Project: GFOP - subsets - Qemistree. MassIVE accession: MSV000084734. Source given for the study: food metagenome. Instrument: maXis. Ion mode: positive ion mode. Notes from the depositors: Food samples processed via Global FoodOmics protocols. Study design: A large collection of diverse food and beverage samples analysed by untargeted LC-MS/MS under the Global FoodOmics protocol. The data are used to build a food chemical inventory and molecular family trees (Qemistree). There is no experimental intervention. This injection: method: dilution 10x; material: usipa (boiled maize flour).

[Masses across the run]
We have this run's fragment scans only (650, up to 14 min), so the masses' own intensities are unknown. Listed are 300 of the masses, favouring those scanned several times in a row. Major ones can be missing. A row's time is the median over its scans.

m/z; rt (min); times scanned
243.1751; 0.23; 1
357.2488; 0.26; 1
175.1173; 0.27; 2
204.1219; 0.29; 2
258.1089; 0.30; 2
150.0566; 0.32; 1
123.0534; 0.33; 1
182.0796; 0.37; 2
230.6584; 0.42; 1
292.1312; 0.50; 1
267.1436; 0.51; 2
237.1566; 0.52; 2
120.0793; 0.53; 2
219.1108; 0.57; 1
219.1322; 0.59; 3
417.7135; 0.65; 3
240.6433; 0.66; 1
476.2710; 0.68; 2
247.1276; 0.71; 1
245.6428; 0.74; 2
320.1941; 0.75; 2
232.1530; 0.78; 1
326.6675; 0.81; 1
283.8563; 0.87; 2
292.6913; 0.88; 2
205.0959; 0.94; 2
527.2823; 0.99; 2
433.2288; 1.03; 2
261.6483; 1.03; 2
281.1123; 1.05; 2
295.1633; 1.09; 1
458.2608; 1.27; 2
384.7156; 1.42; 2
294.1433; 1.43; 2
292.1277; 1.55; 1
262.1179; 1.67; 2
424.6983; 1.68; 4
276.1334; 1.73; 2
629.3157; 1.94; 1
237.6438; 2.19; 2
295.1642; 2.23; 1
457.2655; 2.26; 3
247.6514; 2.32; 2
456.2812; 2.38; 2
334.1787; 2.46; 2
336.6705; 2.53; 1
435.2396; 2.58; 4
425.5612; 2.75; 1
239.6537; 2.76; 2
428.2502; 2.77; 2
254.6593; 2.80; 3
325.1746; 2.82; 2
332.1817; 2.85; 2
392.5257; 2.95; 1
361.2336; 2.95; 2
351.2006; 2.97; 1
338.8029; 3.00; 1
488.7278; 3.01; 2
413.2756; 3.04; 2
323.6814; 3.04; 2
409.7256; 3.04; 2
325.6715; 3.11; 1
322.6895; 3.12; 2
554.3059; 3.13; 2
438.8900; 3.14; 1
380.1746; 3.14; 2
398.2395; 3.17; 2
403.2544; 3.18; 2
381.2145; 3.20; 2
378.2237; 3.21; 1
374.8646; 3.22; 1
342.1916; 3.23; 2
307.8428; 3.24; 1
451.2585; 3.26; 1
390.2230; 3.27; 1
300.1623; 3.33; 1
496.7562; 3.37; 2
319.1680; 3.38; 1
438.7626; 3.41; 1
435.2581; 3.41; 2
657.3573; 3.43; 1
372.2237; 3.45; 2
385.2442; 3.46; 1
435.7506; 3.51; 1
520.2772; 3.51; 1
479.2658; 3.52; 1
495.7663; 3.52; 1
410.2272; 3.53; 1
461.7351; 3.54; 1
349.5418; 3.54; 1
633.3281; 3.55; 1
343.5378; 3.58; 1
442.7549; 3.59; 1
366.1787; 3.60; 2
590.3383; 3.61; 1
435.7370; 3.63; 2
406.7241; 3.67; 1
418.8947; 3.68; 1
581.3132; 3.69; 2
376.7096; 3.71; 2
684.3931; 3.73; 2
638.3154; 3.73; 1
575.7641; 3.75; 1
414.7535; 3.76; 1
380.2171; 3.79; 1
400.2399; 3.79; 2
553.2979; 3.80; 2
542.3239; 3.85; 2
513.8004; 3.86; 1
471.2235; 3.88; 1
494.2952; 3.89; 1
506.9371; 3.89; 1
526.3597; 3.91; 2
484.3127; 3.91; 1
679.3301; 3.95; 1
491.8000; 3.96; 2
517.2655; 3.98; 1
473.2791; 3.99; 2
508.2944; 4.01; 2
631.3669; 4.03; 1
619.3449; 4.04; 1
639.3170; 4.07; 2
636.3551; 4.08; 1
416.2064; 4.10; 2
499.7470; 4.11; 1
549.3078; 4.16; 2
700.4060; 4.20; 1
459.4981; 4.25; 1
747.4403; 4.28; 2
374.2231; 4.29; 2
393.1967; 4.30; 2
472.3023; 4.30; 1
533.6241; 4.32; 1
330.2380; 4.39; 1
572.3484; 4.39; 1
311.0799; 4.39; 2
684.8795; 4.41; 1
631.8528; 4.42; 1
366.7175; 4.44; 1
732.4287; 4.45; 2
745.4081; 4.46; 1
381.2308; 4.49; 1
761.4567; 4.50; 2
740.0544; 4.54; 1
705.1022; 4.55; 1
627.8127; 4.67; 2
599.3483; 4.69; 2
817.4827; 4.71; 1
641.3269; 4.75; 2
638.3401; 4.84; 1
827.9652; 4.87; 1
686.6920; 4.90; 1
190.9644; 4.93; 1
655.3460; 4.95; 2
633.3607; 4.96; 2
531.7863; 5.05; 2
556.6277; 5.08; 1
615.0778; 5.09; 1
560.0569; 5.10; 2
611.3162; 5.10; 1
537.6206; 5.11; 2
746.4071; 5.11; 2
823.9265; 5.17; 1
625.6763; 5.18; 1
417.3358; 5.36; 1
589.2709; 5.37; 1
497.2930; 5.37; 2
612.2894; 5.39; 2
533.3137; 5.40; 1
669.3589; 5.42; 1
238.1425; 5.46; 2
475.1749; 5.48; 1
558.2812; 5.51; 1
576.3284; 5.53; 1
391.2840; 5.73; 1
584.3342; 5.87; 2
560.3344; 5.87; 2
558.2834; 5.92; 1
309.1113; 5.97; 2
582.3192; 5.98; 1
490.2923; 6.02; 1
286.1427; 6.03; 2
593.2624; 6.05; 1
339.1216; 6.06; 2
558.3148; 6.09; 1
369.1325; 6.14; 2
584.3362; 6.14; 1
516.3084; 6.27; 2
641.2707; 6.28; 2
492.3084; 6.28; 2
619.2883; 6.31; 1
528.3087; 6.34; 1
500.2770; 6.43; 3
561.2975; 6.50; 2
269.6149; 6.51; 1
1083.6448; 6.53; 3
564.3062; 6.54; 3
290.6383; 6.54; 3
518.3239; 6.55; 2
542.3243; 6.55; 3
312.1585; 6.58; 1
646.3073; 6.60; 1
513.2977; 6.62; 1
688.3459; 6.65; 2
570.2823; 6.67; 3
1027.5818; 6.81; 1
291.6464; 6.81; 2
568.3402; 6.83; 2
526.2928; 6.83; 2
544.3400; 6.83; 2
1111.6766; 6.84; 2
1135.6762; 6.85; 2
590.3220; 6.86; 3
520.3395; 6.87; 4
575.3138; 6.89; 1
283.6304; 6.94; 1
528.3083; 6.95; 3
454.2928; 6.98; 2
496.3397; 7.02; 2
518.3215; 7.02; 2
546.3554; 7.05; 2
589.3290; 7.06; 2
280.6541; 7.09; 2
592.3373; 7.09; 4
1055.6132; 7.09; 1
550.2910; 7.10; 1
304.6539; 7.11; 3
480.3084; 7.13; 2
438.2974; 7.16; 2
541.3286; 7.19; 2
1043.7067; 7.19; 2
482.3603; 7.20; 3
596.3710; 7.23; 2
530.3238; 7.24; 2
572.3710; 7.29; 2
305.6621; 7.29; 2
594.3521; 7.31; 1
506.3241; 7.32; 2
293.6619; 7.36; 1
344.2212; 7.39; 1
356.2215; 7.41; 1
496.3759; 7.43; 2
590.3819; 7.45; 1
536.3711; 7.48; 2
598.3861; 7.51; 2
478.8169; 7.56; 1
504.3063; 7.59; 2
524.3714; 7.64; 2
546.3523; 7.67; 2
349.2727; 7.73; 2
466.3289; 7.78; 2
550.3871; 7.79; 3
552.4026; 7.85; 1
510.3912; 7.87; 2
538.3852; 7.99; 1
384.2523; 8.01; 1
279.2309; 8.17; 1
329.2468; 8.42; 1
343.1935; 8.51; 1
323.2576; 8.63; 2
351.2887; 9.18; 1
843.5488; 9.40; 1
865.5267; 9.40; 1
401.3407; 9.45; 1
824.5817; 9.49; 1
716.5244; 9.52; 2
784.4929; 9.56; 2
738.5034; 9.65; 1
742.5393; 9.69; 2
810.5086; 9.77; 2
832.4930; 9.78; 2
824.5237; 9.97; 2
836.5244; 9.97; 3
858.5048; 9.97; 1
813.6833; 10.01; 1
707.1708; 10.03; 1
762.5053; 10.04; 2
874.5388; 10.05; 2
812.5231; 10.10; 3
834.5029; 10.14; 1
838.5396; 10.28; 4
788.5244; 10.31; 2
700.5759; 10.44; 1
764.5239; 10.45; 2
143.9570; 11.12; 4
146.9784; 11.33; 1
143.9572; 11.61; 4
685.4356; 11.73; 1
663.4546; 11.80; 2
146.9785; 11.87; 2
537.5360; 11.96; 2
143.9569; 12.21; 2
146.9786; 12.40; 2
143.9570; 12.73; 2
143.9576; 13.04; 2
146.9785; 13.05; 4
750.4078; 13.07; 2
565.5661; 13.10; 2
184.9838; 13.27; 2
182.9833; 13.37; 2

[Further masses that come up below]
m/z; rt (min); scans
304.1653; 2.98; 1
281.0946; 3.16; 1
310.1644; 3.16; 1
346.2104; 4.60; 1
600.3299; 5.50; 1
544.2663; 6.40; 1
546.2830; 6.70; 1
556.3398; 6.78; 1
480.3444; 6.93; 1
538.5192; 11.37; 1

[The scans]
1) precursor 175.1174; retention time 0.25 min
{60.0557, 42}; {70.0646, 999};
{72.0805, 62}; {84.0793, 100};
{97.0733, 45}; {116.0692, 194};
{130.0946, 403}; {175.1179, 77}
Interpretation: [M+H]+ of C6H14N4O2, probably Arginine, NC(N)=NCCCC(N)C(=O)O.
Peak assignments: 70.0646 = C4H8N+ | 72.0805 = C4H10N+ | 84.0793 = C5H10N+ | 116.0692 = C5H10NO2+ | 175.1179 = C6H15N4O2+ (precursor)
Candidates for C6H14N4O2 [M+H]+, with the chance of each: 0.85 Arginine, NC(N)=NCCCC(N)C(=O)O | 0.15 something else

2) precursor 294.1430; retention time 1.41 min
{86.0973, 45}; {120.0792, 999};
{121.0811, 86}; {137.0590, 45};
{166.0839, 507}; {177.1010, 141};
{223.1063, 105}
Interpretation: Likely Ala-Gly-Phe, CC(N)C(=O)NCC(=O)NC(Cc1ccccc1)C(=O)O or a close isomer (C14H19N3O4, [M+H]+). Likely class: Polypeptides.
Peak assignments: 120.0792 = C8H10N+ | 137.0590 = C8H9O2+ | 166.0839 = C9H12NO2+ | 177.1010 = C10H13N2O+ | 223.1063 = C11H15N2O3+

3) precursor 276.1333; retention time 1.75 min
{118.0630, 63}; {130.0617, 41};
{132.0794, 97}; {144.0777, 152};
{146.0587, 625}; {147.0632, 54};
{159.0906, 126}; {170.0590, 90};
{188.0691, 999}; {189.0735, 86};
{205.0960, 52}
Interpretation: Likely Alanyl-tryptophan, CC(N)C(=O)NC(Cc1c[nH]c2ccccc12)C(=O)O or a close isomer (C14H17N3O3, [M+H]+). Likely class: Carboxylic acids and derivatives.
Peak assignments: 118.0630 = C8H8N+ | 132.0794 = C9H10N+ | 146.0587 = C9H8NO+ | 159.0906 = C10H11N2+ | 170.0590 = C11H8NO+ | 188.0691 = C11H10NO2+ | 205.0960 = C11H13N2O2+

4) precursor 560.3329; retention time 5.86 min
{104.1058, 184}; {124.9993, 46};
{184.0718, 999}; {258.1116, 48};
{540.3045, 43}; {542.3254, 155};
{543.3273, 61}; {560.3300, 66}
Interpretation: Probably LPC 20:4;O, C28H50NO8P, as [M+H]+.
Peak assignments: 104.1058 = C5H14NO+ | 124.9993 = C2H6O4P+ | 184.0718 = C5H15NO4P+ | 258.1116 = C15H16NO3+

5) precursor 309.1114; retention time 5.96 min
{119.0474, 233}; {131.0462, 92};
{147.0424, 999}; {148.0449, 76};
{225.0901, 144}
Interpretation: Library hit: Bisdemethoxycurcumin; C19H16O4; [M+H]+; c1cc(C=CC(=O)CC(=O)C=Cc2ccc(O)cc2)ccc1O. Belongs to Phenylpropanoids and polyketides > Diarylheptanoids.
Peak assignments: 119.0474 = C8H7O+ | 147.0424 = C9H7O2+ coumaroyl acylium | 225.0901 = C15H13O2+

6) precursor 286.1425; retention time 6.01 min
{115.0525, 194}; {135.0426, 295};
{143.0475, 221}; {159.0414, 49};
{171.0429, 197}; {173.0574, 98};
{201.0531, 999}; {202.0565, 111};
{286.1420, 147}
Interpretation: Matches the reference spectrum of Piperine. Formula C17H19NO3, ion [M+H]+, structure O=C(C=CC=Cc1ccc2c(c1)OCO2)N1CCCCC1. Belongs to Alkaloids and derivatives.
Peak assignments: 115.0525 = C9H7+ | 135.0426 = C8H7O2+ | 143.0475 = C10H7O+ | 159.0414 = C10H7O2+ | 171.0429 = C11H7O2+ | 173.0574 = C11H9O2+ | 201.0531 = C12H9O3+ | 286.1420 = C17H20NO3+ (precursor)

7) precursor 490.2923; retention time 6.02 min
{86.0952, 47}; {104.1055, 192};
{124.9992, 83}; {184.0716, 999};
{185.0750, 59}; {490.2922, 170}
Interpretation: Lipid: LPC 16:3 (C24H44NO7P, [M+H]+).
Peak assignments: 86.0952 = C5H12N+ | 104.1055 = C5H14NO+ | 124.9992 = C2H6O4P+ | 184.0716 = C5H15NO4P+ | 490.2922 = C24H45NO7P+ (precursor)

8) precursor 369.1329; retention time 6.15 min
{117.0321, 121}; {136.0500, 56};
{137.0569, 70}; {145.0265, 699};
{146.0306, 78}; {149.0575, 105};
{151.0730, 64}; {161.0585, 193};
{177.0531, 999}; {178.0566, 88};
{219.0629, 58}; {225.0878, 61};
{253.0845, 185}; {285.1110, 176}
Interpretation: Putatively curcumin (C21H20O6, [M+H]+): COc1cc(C=CC(=O)CC(=O)C=Cc2ccc(O)c(OC)c2)ccc1O Could also be COc1cc(C=CC(=O)C=C(O)C=Cc2ccc(O)c(OC)c2)ccc1O.
Peak assignments: 117.0321 = C8H5O+ | 145.0265 = C9H5O2+ | 149.0575 = C9H9O2+ | 151.0730 = C9H11O2+ | 161.0585 = C10H9O2+ | 177.0531 = C10H9O3+ | 219.0629 = C12H11O4+ | 225.0878 = C15H13O2+ | 253.0845 = C16H13O3+ | 285.1110 = C17H17O4+

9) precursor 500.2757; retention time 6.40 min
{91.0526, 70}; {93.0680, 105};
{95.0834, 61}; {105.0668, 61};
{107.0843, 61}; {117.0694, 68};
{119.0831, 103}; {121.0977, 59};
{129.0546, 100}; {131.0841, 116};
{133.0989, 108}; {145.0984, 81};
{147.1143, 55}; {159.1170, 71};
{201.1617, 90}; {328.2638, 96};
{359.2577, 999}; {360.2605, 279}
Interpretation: Level 3: LPE 20:5 | C25H42NO7P | [M+H]+.
Peak assignments: 91.0526 = C7H7+ | 93.0680 = C7H9+ | 107.0843 = C8H11+ | 117.0694 = C9H9+ | 131.0841 = C10H11+ | 133.0989 = C10H13+ | 147.1143 = C11H15+ | 201.1617 = C15H21+

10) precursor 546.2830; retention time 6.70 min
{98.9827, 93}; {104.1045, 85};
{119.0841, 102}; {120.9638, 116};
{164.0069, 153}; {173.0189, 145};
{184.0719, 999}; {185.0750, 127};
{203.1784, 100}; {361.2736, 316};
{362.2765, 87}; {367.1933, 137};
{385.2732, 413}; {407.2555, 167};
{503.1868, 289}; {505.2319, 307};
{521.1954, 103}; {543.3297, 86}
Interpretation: Probably LPS 20:4, C26H44NO9P, as [M+H]+.

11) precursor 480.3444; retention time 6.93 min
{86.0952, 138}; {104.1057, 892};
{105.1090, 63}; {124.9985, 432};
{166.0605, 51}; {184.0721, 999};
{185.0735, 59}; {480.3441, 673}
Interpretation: LPC O-16:1, C24H50NO6P, [M+H]+ (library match). Double-bond position and branching are not determined.
Peak assignments: 86.0952 = C5H12N+ | 104.1057 = C5H14NO+ | 124.9985 = C2H6O4P+ | 184.0721 = C5H15NO4P+ | 480.3441 = C24H51NO6P+ (precursor)

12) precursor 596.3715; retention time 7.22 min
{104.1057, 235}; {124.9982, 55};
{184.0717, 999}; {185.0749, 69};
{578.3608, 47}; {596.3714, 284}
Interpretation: Fragments are those of a lysophosphatidylcholine. Mass fits LPC 24:6, C32H54NO7P, as [M+H]+.
Peak assignments: 104.1057 = C5H14NO+ | 124.9982 = C2H6O4P+ | 184.0717 = C5H15NO4P+ | 596.3714 = C32H55NO7P+ (precursor)

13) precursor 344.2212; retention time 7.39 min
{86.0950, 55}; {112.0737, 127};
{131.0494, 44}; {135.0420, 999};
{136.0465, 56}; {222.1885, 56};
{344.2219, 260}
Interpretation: C21H29NO3, seen as [M+H]+. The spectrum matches Piperolein B, O=C(CCCCCCC=Cc1ccc2c(c1)OCO2)N1CCCCC1 (MSI level 2).
Peak assignments: 86.0950 = C5H12N+ | 112.0737 = C6H10NO+ | 135.0420 = C8H7O2+ | 344.2219 = C21H30NO3+ (precursor)

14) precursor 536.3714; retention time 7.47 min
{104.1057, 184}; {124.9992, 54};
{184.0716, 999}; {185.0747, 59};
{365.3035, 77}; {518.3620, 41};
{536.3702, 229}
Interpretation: lysophosphatidylcholine; LPC 19:1; C27H54NO7P; [M+H]+.
Peak assignments: 104.1057 = C5H14NO+ | 124.9992 = C2H6O4P+ | 184.0716 = C5H15NO4P+ | 536.3702 = C27H55NO7P+ (precursor)

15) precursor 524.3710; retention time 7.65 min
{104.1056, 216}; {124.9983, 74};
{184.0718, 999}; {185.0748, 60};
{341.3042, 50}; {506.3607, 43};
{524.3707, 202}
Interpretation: Level 3: LPC 18:0 | C26H54NO7P | [M+H]+.
Peak assignments: 104.1056 = C5H14NO+ | 124.9983 = C2H6O4P+ | 184.0718 = C5H15NO4P+ | 524.3707 = C26H55NO7P+ (precursor)

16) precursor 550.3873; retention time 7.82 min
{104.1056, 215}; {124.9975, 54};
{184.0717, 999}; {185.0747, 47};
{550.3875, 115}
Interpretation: [M+H]+ of LPC 20:1, C28H56NO7P (rule-based lipid annotation). Double-bond position and branching are not determined.
Peak assignments: 104.1056 = C5H14NO+ | 124.9975 = C2H6O4P+ | 184.0717 = C5H15NO4P+ | 550.3875 = C28H57NO7P+ (precursor)

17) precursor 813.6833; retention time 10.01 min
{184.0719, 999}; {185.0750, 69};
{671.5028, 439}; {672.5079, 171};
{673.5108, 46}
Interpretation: Fragments are those of a sphingomyelin. Mass fits SM 42:2;O2, C47H93N2O6P, as [M+H]+.
Peak assignments: 184.0719 = C5H15NO4P+ | 671.5028 = C37H72N2O6P+

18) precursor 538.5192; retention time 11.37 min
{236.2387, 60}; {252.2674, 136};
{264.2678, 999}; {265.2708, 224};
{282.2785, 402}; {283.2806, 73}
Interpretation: Cer 18:1;O2/16:0, C34H67NO3, [M+H]+; ceramide by its class-specific fragments.
Peak assignments: 252.2674 = C17H34N+

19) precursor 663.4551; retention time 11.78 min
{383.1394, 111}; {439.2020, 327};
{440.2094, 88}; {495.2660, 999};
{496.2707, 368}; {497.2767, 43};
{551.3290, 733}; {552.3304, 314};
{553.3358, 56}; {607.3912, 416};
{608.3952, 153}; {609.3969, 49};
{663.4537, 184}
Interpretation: [M+H]+ of C42H63O4P, probably Tris(2,4-di-tert-butylphenyl)phosphate, CC(C)(C)c1ccc(OP(=O)(Oc2ccc(C(C)(C)C)cc2C(C)(C)C)Oc2ccc(C(C)(C)C)cc2C(C)(C)C)c(C(C)(C)C)c1.

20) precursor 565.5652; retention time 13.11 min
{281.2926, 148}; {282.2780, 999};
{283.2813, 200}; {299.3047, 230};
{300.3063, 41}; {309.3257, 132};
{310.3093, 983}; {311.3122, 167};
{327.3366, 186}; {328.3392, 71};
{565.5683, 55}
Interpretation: Likely N-[2-(hexadecanoylamino)ethyl]octadecanamide, CCCCCCCCCCCCCCCCCC(=O)NCCNC(=O)CCCCCCCCCCCCCCC or a close isomer (C36H72N2O2, [M+H]+). Likely class: Fatty Acyls. A better scan would help confirm this.
Peak assignments: 281.2926 = C18H37N2+ | 282.2780 = C18H36NO+ | 299.3047 = C18H39N2O+ | 310.3093 = C20H40NO+

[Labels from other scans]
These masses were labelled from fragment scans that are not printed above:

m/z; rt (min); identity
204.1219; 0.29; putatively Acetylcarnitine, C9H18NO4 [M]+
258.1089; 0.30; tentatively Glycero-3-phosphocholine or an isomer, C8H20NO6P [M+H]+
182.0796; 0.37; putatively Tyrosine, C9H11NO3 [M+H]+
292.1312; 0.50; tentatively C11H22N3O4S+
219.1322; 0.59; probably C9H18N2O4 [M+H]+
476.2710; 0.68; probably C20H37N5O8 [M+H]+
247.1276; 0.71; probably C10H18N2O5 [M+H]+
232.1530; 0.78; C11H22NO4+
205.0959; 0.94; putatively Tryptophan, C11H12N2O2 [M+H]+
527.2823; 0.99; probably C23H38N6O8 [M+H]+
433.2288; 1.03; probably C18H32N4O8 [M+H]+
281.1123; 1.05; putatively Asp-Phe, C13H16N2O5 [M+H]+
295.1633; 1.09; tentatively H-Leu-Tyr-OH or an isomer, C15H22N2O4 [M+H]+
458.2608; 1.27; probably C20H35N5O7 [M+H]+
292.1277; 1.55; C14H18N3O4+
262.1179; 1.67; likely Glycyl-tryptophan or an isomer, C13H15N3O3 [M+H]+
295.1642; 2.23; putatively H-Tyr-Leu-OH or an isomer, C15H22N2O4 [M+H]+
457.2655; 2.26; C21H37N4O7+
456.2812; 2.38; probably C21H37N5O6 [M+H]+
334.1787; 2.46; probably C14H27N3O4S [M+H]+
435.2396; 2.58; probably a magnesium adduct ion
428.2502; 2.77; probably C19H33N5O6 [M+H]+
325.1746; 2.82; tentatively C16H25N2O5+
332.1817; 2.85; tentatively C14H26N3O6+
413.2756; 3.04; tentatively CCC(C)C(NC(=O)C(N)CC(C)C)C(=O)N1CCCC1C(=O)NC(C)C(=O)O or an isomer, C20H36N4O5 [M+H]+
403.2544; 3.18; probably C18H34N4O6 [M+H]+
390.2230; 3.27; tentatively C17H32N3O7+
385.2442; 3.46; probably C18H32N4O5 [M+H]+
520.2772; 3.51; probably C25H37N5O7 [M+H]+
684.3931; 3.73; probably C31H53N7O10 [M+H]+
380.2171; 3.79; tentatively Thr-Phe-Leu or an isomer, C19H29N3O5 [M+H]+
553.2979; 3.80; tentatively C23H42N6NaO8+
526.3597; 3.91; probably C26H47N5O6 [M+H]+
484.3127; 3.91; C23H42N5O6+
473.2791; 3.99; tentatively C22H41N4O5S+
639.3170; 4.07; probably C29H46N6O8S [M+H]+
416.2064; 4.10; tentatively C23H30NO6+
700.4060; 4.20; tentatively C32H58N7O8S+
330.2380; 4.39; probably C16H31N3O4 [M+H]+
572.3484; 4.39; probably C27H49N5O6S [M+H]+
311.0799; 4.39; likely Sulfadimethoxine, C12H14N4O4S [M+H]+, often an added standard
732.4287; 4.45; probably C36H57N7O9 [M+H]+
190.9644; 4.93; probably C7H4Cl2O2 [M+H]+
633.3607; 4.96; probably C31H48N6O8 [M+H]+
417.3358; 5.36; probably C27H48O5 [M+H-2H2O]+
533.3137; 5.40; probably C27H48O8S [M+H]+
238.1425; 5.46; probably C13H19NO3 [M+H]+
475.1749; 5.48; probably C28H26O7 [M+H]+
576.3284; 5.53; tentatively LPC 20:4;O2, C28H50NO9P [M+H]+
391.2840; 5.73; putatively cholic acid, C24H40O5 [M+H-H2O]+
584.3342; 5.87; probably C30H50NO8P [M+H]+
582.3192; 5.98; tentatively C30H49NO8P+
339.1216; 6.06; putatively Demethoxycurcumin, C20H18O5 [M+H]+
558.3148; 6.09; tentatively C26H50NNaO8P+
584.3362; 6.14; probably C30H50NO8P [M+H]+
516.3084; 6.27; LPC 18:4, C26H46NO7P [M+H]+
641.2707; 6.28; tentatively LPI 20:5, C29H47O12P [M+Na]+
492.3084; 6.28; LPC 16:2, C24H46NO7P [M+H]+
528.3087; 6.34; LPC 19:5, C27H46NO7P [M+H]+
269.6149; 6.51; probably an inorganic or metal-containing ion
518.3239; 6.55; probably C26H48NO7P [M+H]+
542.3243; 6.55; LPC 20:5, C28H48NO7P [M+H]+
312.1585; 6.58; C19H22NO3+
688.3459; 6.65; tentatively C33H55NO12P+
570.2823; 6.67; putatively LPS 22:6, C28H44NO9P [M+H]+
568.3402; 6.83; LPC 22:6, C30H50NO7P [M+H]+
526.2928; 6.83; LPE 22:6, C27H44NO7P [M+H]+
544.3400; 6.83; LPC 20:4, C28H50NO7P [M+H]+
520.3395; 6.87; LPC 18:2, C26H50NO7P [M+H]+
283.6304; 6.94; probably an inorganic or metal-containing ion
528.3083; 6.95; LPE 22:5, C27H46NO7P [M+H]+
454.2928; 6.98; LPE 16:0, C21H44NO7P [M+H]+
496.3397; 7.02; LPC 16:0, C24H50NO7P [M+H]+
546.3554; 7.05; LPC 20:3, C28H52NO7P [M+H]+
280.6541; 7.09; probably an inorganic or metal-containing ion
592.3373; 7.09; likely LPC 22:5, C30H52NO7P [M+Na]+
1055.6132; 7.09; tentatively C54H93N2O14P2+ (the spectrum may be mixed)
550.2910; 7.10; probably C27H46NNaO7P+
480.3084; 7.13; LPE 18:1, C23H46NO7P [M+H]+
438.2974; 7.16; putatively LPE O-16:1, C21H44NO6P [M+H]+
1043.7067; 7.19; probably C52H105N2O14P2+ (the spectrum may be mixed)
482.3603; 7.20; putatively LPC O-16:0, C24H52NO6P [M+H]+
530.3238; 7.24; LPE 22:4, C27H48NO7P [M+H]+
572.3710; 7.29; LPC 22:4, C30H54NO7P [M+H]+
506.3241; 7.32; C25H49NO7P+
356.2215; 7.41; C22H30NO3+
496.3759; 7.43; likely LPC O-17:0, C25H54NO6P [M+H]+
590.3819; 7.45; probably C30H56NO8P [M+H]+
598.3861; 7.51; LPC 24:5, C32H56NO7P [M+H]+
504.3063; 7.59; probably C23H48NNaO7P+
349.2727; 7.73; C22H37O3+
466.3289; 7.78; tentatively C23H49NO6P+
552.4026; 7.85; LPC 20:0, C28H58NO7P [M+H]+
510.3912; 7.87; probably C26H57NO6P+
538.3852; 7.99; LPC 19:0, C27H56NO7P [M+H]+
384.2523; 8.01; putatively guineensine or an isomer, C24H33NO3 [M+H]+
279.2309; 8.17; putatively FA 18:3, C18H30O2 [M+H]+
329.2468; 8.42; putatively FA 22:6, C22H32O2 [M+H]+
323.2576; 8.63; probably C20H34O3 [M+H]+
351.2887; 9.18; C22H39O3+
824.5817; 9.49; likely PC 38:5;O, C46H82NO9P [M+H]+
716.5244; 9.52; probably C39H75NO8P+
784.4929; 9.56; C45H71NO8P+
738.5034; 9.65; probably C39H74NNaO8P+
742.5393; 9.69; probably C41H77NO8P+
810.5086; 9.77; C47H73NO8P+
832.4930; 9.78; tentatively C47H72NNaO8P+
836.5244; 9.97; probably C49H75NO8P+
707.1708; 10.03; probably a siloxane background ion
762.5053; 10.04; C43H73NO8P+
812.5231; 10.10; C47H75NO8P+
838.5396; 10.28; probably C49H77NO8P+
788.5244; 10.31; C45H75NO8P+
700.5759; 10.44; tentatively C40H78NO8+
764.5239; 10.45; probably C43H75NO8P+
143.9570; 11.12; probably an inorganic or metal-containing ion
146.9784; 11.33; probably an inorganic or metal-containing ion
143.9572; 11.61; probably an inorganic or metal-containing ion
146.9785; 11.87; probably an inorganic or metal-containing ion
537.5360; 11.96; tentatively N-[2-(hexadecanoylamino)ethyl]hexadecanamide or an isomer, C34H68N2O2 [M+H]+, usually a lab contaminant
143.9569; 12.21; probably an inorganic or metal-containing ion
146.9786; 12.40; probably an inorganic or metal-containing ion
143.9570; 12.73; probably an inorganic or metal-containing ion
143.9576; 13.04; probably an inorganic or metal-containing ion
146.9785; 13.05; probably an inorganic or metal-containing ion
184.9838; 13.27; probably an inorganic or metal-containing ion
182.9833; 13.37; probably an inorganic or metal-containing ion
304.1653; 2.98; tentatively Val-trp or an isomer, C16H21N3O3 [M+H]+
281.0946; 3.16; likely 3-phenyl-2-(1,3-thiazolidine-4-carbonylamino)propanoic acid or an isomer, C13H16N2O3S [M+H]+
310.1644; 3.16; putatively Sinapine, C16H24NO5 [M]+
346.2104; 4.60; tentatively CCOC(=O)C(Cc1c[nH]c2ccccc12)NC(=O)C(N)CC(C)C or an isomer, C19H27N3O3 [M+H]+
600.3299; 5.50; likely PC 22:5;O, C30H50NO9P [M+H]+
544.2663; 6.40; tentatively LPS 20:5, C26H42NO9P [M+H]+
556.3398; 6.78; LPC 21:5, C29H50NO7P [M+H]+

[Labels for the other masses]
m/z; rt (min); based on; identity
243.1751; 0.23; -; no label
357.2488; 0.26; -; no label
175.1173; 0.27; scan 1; likely Arginine, C6H14N4O2 [M+H]+
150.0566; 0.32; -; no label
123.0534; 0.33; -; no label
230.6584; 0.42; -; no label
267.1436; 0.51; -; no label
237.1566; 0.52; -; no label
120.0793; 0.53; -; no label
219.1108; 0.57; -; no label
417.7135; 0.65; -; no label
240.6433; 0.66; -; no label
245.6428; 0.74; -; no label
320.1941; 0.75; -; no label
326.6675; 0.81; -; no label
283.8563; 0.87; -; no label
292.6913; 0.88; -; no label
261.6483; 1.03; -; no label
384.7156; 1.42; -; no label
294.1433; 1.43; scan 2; likely Ala-Gly-Phe or an isomer, C14H19N3O4 [M+H]+
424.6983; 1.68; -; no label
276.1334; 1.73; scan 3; likely Alanyl-tryptophan or an isomer, C14H17N3O3 [M+H]+
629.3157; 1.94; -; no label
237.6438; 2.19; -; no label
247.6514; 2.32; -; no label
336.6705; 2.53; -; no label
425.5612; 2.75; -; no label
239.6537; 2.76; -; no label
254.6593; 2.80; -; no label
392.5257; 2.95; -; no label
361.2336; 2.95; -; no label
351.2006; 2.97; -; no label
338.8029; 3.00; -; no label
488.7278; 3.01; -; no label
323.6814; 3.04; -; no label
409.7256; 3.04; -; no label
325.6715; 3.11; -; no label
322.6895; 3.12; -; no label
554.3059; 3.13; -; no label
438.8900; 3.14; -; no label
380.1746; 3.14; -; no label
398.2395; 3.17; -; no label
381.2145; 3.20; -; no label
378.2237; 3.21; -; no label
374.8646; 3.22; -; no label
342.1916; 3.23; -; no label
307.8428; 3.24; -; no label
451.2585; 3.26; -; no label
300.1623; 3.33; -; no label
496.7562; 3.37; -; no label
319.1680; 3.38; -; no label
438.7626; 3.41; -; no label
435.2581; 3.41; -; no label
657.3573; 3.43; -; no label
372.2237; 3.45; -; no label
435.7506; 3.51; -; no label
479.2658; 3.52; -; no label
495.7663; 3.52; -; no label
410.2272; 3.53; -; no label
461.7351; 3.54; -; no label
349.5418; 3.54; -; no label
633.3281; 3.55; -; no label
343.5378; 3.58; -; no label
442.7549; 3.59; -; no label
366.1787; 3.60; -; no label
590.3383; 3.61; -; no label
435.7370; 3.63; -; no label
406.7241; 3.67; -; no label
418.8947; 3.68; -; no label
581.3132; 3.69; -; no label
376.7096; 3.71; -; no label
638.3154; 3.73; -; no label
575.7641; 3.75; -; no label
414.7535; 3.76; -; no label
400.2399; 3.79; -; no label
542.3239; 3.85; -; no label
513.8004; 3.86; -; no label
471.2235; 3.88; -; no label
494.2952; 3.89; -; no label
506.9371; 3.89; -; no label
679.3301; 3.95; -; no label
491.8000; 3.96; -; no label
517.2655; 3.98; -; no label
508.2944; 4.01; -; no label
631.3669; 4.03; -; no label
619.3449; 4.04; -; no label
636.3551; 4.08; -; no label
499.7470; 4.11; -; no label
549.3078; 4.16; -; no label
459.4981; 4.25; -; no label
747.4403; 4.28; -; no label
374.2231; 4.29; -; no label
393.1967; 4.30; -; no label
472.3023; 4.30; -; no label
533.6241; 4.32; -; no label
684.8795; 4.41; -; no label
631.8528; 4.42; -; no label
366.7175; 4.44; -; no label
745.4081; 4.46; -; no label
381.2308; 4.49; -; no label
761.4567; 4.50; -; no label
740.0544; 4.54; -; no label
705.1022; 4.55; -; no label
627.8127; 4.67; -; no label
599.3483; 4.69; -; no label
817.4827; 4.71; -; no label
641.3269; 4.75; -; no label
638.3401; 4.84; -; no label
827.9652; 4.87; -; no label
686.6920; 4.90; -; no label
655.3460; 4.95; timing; probably [M+Na]+ of the molecule that gives 633.3607 (C31H48N6O8)
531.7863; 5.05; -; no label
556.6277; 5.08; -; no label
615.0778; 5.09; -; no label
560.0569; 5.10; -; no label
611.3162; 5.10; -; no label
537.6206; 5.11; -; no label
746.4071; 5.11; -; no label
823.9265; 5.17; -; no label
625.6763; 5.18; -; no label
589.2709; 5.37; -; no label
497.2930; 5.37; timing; probably [M+H-2H2O]+ of the molecule that gives 533.3137 (C27H48O8S)
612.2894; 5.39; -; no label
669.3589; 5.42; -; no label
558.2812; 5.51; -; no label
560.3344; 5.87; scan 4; likely LPC 20:4;O, C28H50NO8P [M+H]+
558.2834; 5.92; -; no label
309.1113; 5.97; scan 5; putatively Bisdemethoxycurcumin, C19H16O4 [M+H]+
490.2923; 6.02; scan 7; LPC 16:3, C24H44NO7P [M+H]+
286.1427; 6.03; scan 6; putatively Piperine, C17H19NO3 [M+H]+
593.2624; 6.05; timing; probably [2M+Na]+ of the molecule that gives 286.1427 (putatively Piperine)
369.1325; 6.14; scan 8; putatively curcumin or an isomer, C21H20O6 [M+H]+
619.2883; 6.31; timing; probably [M+H]+ of the molecule that gives 641.2707 (tentatively LPI 20:5)
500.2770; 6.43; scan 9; LPE 20:5, C25H42NO7P [M+H]+
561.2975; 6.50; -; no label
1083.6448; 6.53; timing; probably [2M+H]+ of the molecule that gives 542.3243 (LPC 20:5)
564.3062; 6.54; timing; probably [M+Na]+ of the molecule that gives 542.3243 (LPC 20:5)
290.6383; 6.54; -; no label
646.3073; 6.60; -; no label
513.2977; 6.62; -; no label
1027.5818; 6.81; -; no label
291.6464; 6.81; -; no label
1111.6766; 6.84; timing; probably [2M+H]+ of the molecule that gives 556.3398 (LPC 21:5)
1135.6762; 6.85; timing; probably [2M+H]+ of the molecule that gives 568.3402 (LPC 22:6)
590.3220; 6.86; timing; probably [M+Na]+ of the molecule that gives 568.3402 (LPC 22:6)
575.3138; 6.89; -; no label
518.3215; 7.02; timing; probably [M+Na]+ of the molecule that gives 496.3397 (LPC 16:0)
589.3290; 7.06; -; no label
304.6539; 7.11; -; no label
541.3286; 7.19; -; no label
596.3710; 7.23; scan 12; LPC 24:6, C32H54NO7P [M+H]+
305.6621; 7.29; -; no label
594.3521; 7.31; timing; probably [M+Na]+ of the molecule that gives 572.3710 (LPC 22:4)
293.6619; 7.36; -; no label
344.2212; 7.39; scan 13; putatively Piperolein B, C21H29NO3 [M+H]+
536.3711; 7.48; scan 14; LPC 19:1, C27H54NO7P [M+H]+
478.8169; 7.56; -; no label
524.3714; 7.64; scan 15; LPC 18:0, C26H54NO7P [M+H]+
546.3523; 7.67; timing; probably [M+Na]+ of the molecule that gives 524.3714 (LPC 18:0)
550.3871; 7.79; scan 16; LPC 20:1, C28H56NO7P [M+H]+
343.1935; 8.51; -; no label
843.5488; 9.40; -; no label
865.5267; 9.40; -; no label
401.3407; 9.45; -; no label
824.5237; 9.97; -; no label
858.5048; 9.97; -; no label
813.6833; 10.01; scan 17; SM 42:2;O2, C47H93N2O6P [M+H]+
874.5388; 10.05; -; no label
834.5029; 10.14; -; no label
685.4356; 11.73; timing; probably [M+Na]+ of the molecule that gives 663.4546 (likely Tris(2,4-di-tert-butylphenyl)phosphate), usually a lab contaminant
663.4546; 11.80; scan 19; likely Tris(2,4-di-tert-butylphenyl)phosphate, C42H63O4P [M+H]+, usually a lab contaminant
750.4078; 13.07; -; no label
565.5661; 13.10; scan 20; likely N-[2-(hexadecanoylamino)ethyl]octadecanamide or an isomer, C36H72N2O2 [M+H]+, usually a lab contaminant
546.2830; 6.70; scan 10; likely LPS 20:4, C26H44NO9P [M+H]+
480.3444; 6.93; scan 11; putatively LPC O-16:1, C24H50NO6P [M+H]+
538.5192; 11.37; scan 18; Cer 18:1;O2/16:0, C34H67NO3 [M+H]+

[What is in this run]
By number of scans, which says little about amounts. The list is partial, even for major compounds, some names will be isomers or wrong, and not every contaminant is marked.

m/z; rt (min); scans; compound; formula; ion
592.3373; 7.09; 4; likely LPC 22:5; C30H52NO7P; [M+Na]+
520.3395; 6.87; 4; LPC 18:2; C26H50NO7P; [M+H]+
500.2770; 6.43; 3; LPE 20:5; C25H42NO7P; [M+H]+
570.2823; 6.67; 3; putatively LPS 22:6; C28H44NO9P; [M+H]+
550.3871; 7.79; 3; LPC 20:1; C28H56NO7P; [M+H]+
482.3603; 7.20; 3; putatively LPC O-16:0; C24H52NO6P; [M+H]+
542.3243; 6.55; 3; LPC 20:5; C28H48NO7P; [M+H]+
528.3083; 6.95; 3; LPE 22:5; C27H46NO7P; [M+H]+
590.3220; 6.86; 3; LPC 22:6; C30H50NO7P; probably [M+Na]+
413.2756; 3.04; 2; tentatively CCC(C)C(NC(=O)C(N)CC(C)C)C(=O)N1CCCC1C(=O)NC(C)C(=O)O or an isomer; C20H36N4O5; [M+H]+
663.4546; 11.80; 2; likely Tris(2,4-di-tert-butylphenyl)phosphate, usually a lab contaminant; C42H63O4P; [M+H]+
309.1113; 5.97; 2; putatively Bisdemethoxycurcumin; C19H16O4; [M+H]+
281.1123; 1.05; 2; putatively Asp-Phe; C13H16N2O5; [M+H]+
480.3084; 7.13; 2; LPE 18:1; C23H46NO7P; [M+H]+
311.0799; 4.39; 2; likely Sulfadimethoxine, often an added standard; C12H14N4O4S; [M+H]+
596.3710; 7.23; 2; LPC 24:6; C32H54NO7P; [M+H]+
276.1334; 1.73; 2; likely Alanyl-tryptophan or an isomer; C14H17N3O3; [M+H]+
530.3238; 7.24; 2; LPE 22:4; C27H48NO7P; [M+H]+
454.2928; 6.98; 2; LPE 16:0; C21H44NO7P; [M+H]+
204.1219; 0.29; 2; putatively Acetylcarnitine; C9H18NO4; [M]+
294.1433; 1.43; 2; likely Ala-Gly-Phe or an isomer; C14H19N3O4; [M+H]+
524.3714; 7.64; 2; LPC 18:0; C26H54NO7P; [M+H]+
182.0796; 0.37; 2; putatively Tyrosine; C9H11NO3; [M+H]+
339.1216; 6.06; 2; putatively Demethoxycurcumin; C20H18O5; [M+H]+
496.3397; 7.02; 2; LPC 16:0; C24H50NO7P; [M+H]+
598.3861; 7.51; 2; LPC 24:5; C32H56NO7P; [M+H]+
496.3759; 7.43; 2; likely LPC O-17:0; C25H54NO6P; [M+H]+
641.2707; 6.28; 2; tentatively LPI 20:5; C29H47O12P; [M+Na]+
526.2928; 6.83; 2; LPE 22:6; C27H44NO7P; [M+H]+
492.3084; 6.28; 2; LPC 16:2; C24H46NO7P; [M+H]+
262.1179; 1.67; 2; likely Glycyl-tryptophan or an isomer; C13H15N3O3; [M+H]+
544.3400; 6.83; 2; LPC 20:4; C28H50NO7P; [M+H]+
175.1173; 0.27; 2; likely Arginine; C6H14N4O2; [M+H]+
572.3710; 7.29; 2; LPC 22:4; C30H54NO7P; [M+H]+
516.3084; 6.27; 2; LPC 18:4; C26H46NO7P; [M+H]+
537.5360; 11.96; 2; tentatively N-[2-(hexadecanoylamino)ethyl]hexadecanamide or an isomer, usually a lab contaminant; C34H68N2O2; [M+H]+
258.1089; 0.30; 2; tentatively Glycero-3-phosphocholine or an isomer; C8H20NO6P; [M+H]+
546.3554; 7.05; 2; LPC 20:3; C28H52NO7P; [M+H]+
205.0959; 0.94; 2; putatively Tryptophan; C11H12N2O2; [M+H]+
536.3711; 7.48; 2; LPC 19:1; C27H54NO7P; [M+H]+
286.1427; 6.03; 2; putatively Piperine; C17H19NO3; [M+H]+
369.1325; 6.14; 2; putatively curcumin or an isomer; C21H20O6; [M+H]+
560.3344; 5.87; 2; likely LPC 20:4;O; C28H50NO8P; [M+H]+
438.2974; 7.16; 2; putatively LPE O-16:1; C21H44NO6P; [M+H]+
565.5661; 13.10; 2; likely N-[2-(hexadecanoylamino)ethyl]octadecanamide or an isomer, usually a lab contaminant; C36H72N2O2; [M+H]+
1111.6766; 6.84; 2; LPC 21:5; C29H50NO7P; probably [2M+H]+
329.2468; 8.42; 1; putatively FA 22:6; C22H32O2; [M+H]+
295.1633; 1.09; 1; tentatively H-Leu-Tyr-OH or an isomer; C15H22N2O4; [M+H]+
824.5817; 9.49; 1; likely PC 38:5;O; C46H82NO9P; [M+H]+
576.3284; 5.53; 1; tentatively LPC 20:4;O2; C28H50NO9P; [M+H]+
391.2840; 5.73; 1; putatively cholic acid; C24H40O5; [M+H-H2O]+
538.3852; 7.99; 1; LPC 19:0; C27H56NO7P; [M+H]+
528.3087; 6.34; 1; LPC 19:5; C27H46NO7P; [M+H]+
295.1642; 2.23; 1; putatively H-Tyr-Leu-OH or an isomer; C15H22N2O4; [M+H]+
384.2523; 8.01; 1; putatively guineensine or an isomer; C24H33NO3; [M+H]+
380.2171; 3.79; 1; tentatively Thr-Phe-Leu or an isomer; C19H29N3O5; [M+H]+
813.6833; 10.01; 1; SM 42:2;O2; C47H93N2O6P; [M+H]+
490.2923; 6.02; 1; LPC 16:3; C24H44NO7P; [M+H]+
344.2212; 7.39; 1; putatively Piperolein B; C21H29NO3; [M+H]+
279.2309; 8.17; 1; putatively FA 18:3; C18H30O2; [M+H]+
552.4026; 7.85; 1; LPC 20:0; C28H58NO7P; [M+H]+
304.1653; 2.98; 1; tentatively Val-trp or an isomer; C16H21N3O3; [M+H]+
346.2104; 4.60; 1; tentatively CCOC(=O)C(Cc1c[nH]c2ccccc12)NC(=O)C(N)CC(C)C or an isomer; C19H27N3O3; [M+H]+
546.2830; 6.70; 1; likely LPS 20:4; C26H44NO9P; [M+H]+
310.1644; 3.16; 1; putatively Sinapine; C16H24NO5; [M]+
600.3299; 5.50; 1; likely PC 22:5;O; C30H50NO9P; [M+H]+
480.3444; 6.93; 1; putatively LPC O-16:1; C24H50NO6P; [M+H]+
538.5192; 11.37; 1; Cer 18:1;O2/16:0; C34H67NO3; [M+H]+
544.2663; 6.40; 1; tentatively LPS 20:5; C26H42NO9P; [M+H]+
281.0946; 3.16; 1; likely 3-phenyl-2-(1,3-thiazolidine-4-carbonylamino)propanoic acid or an isomer; C13H16N2O3S; [M+H]+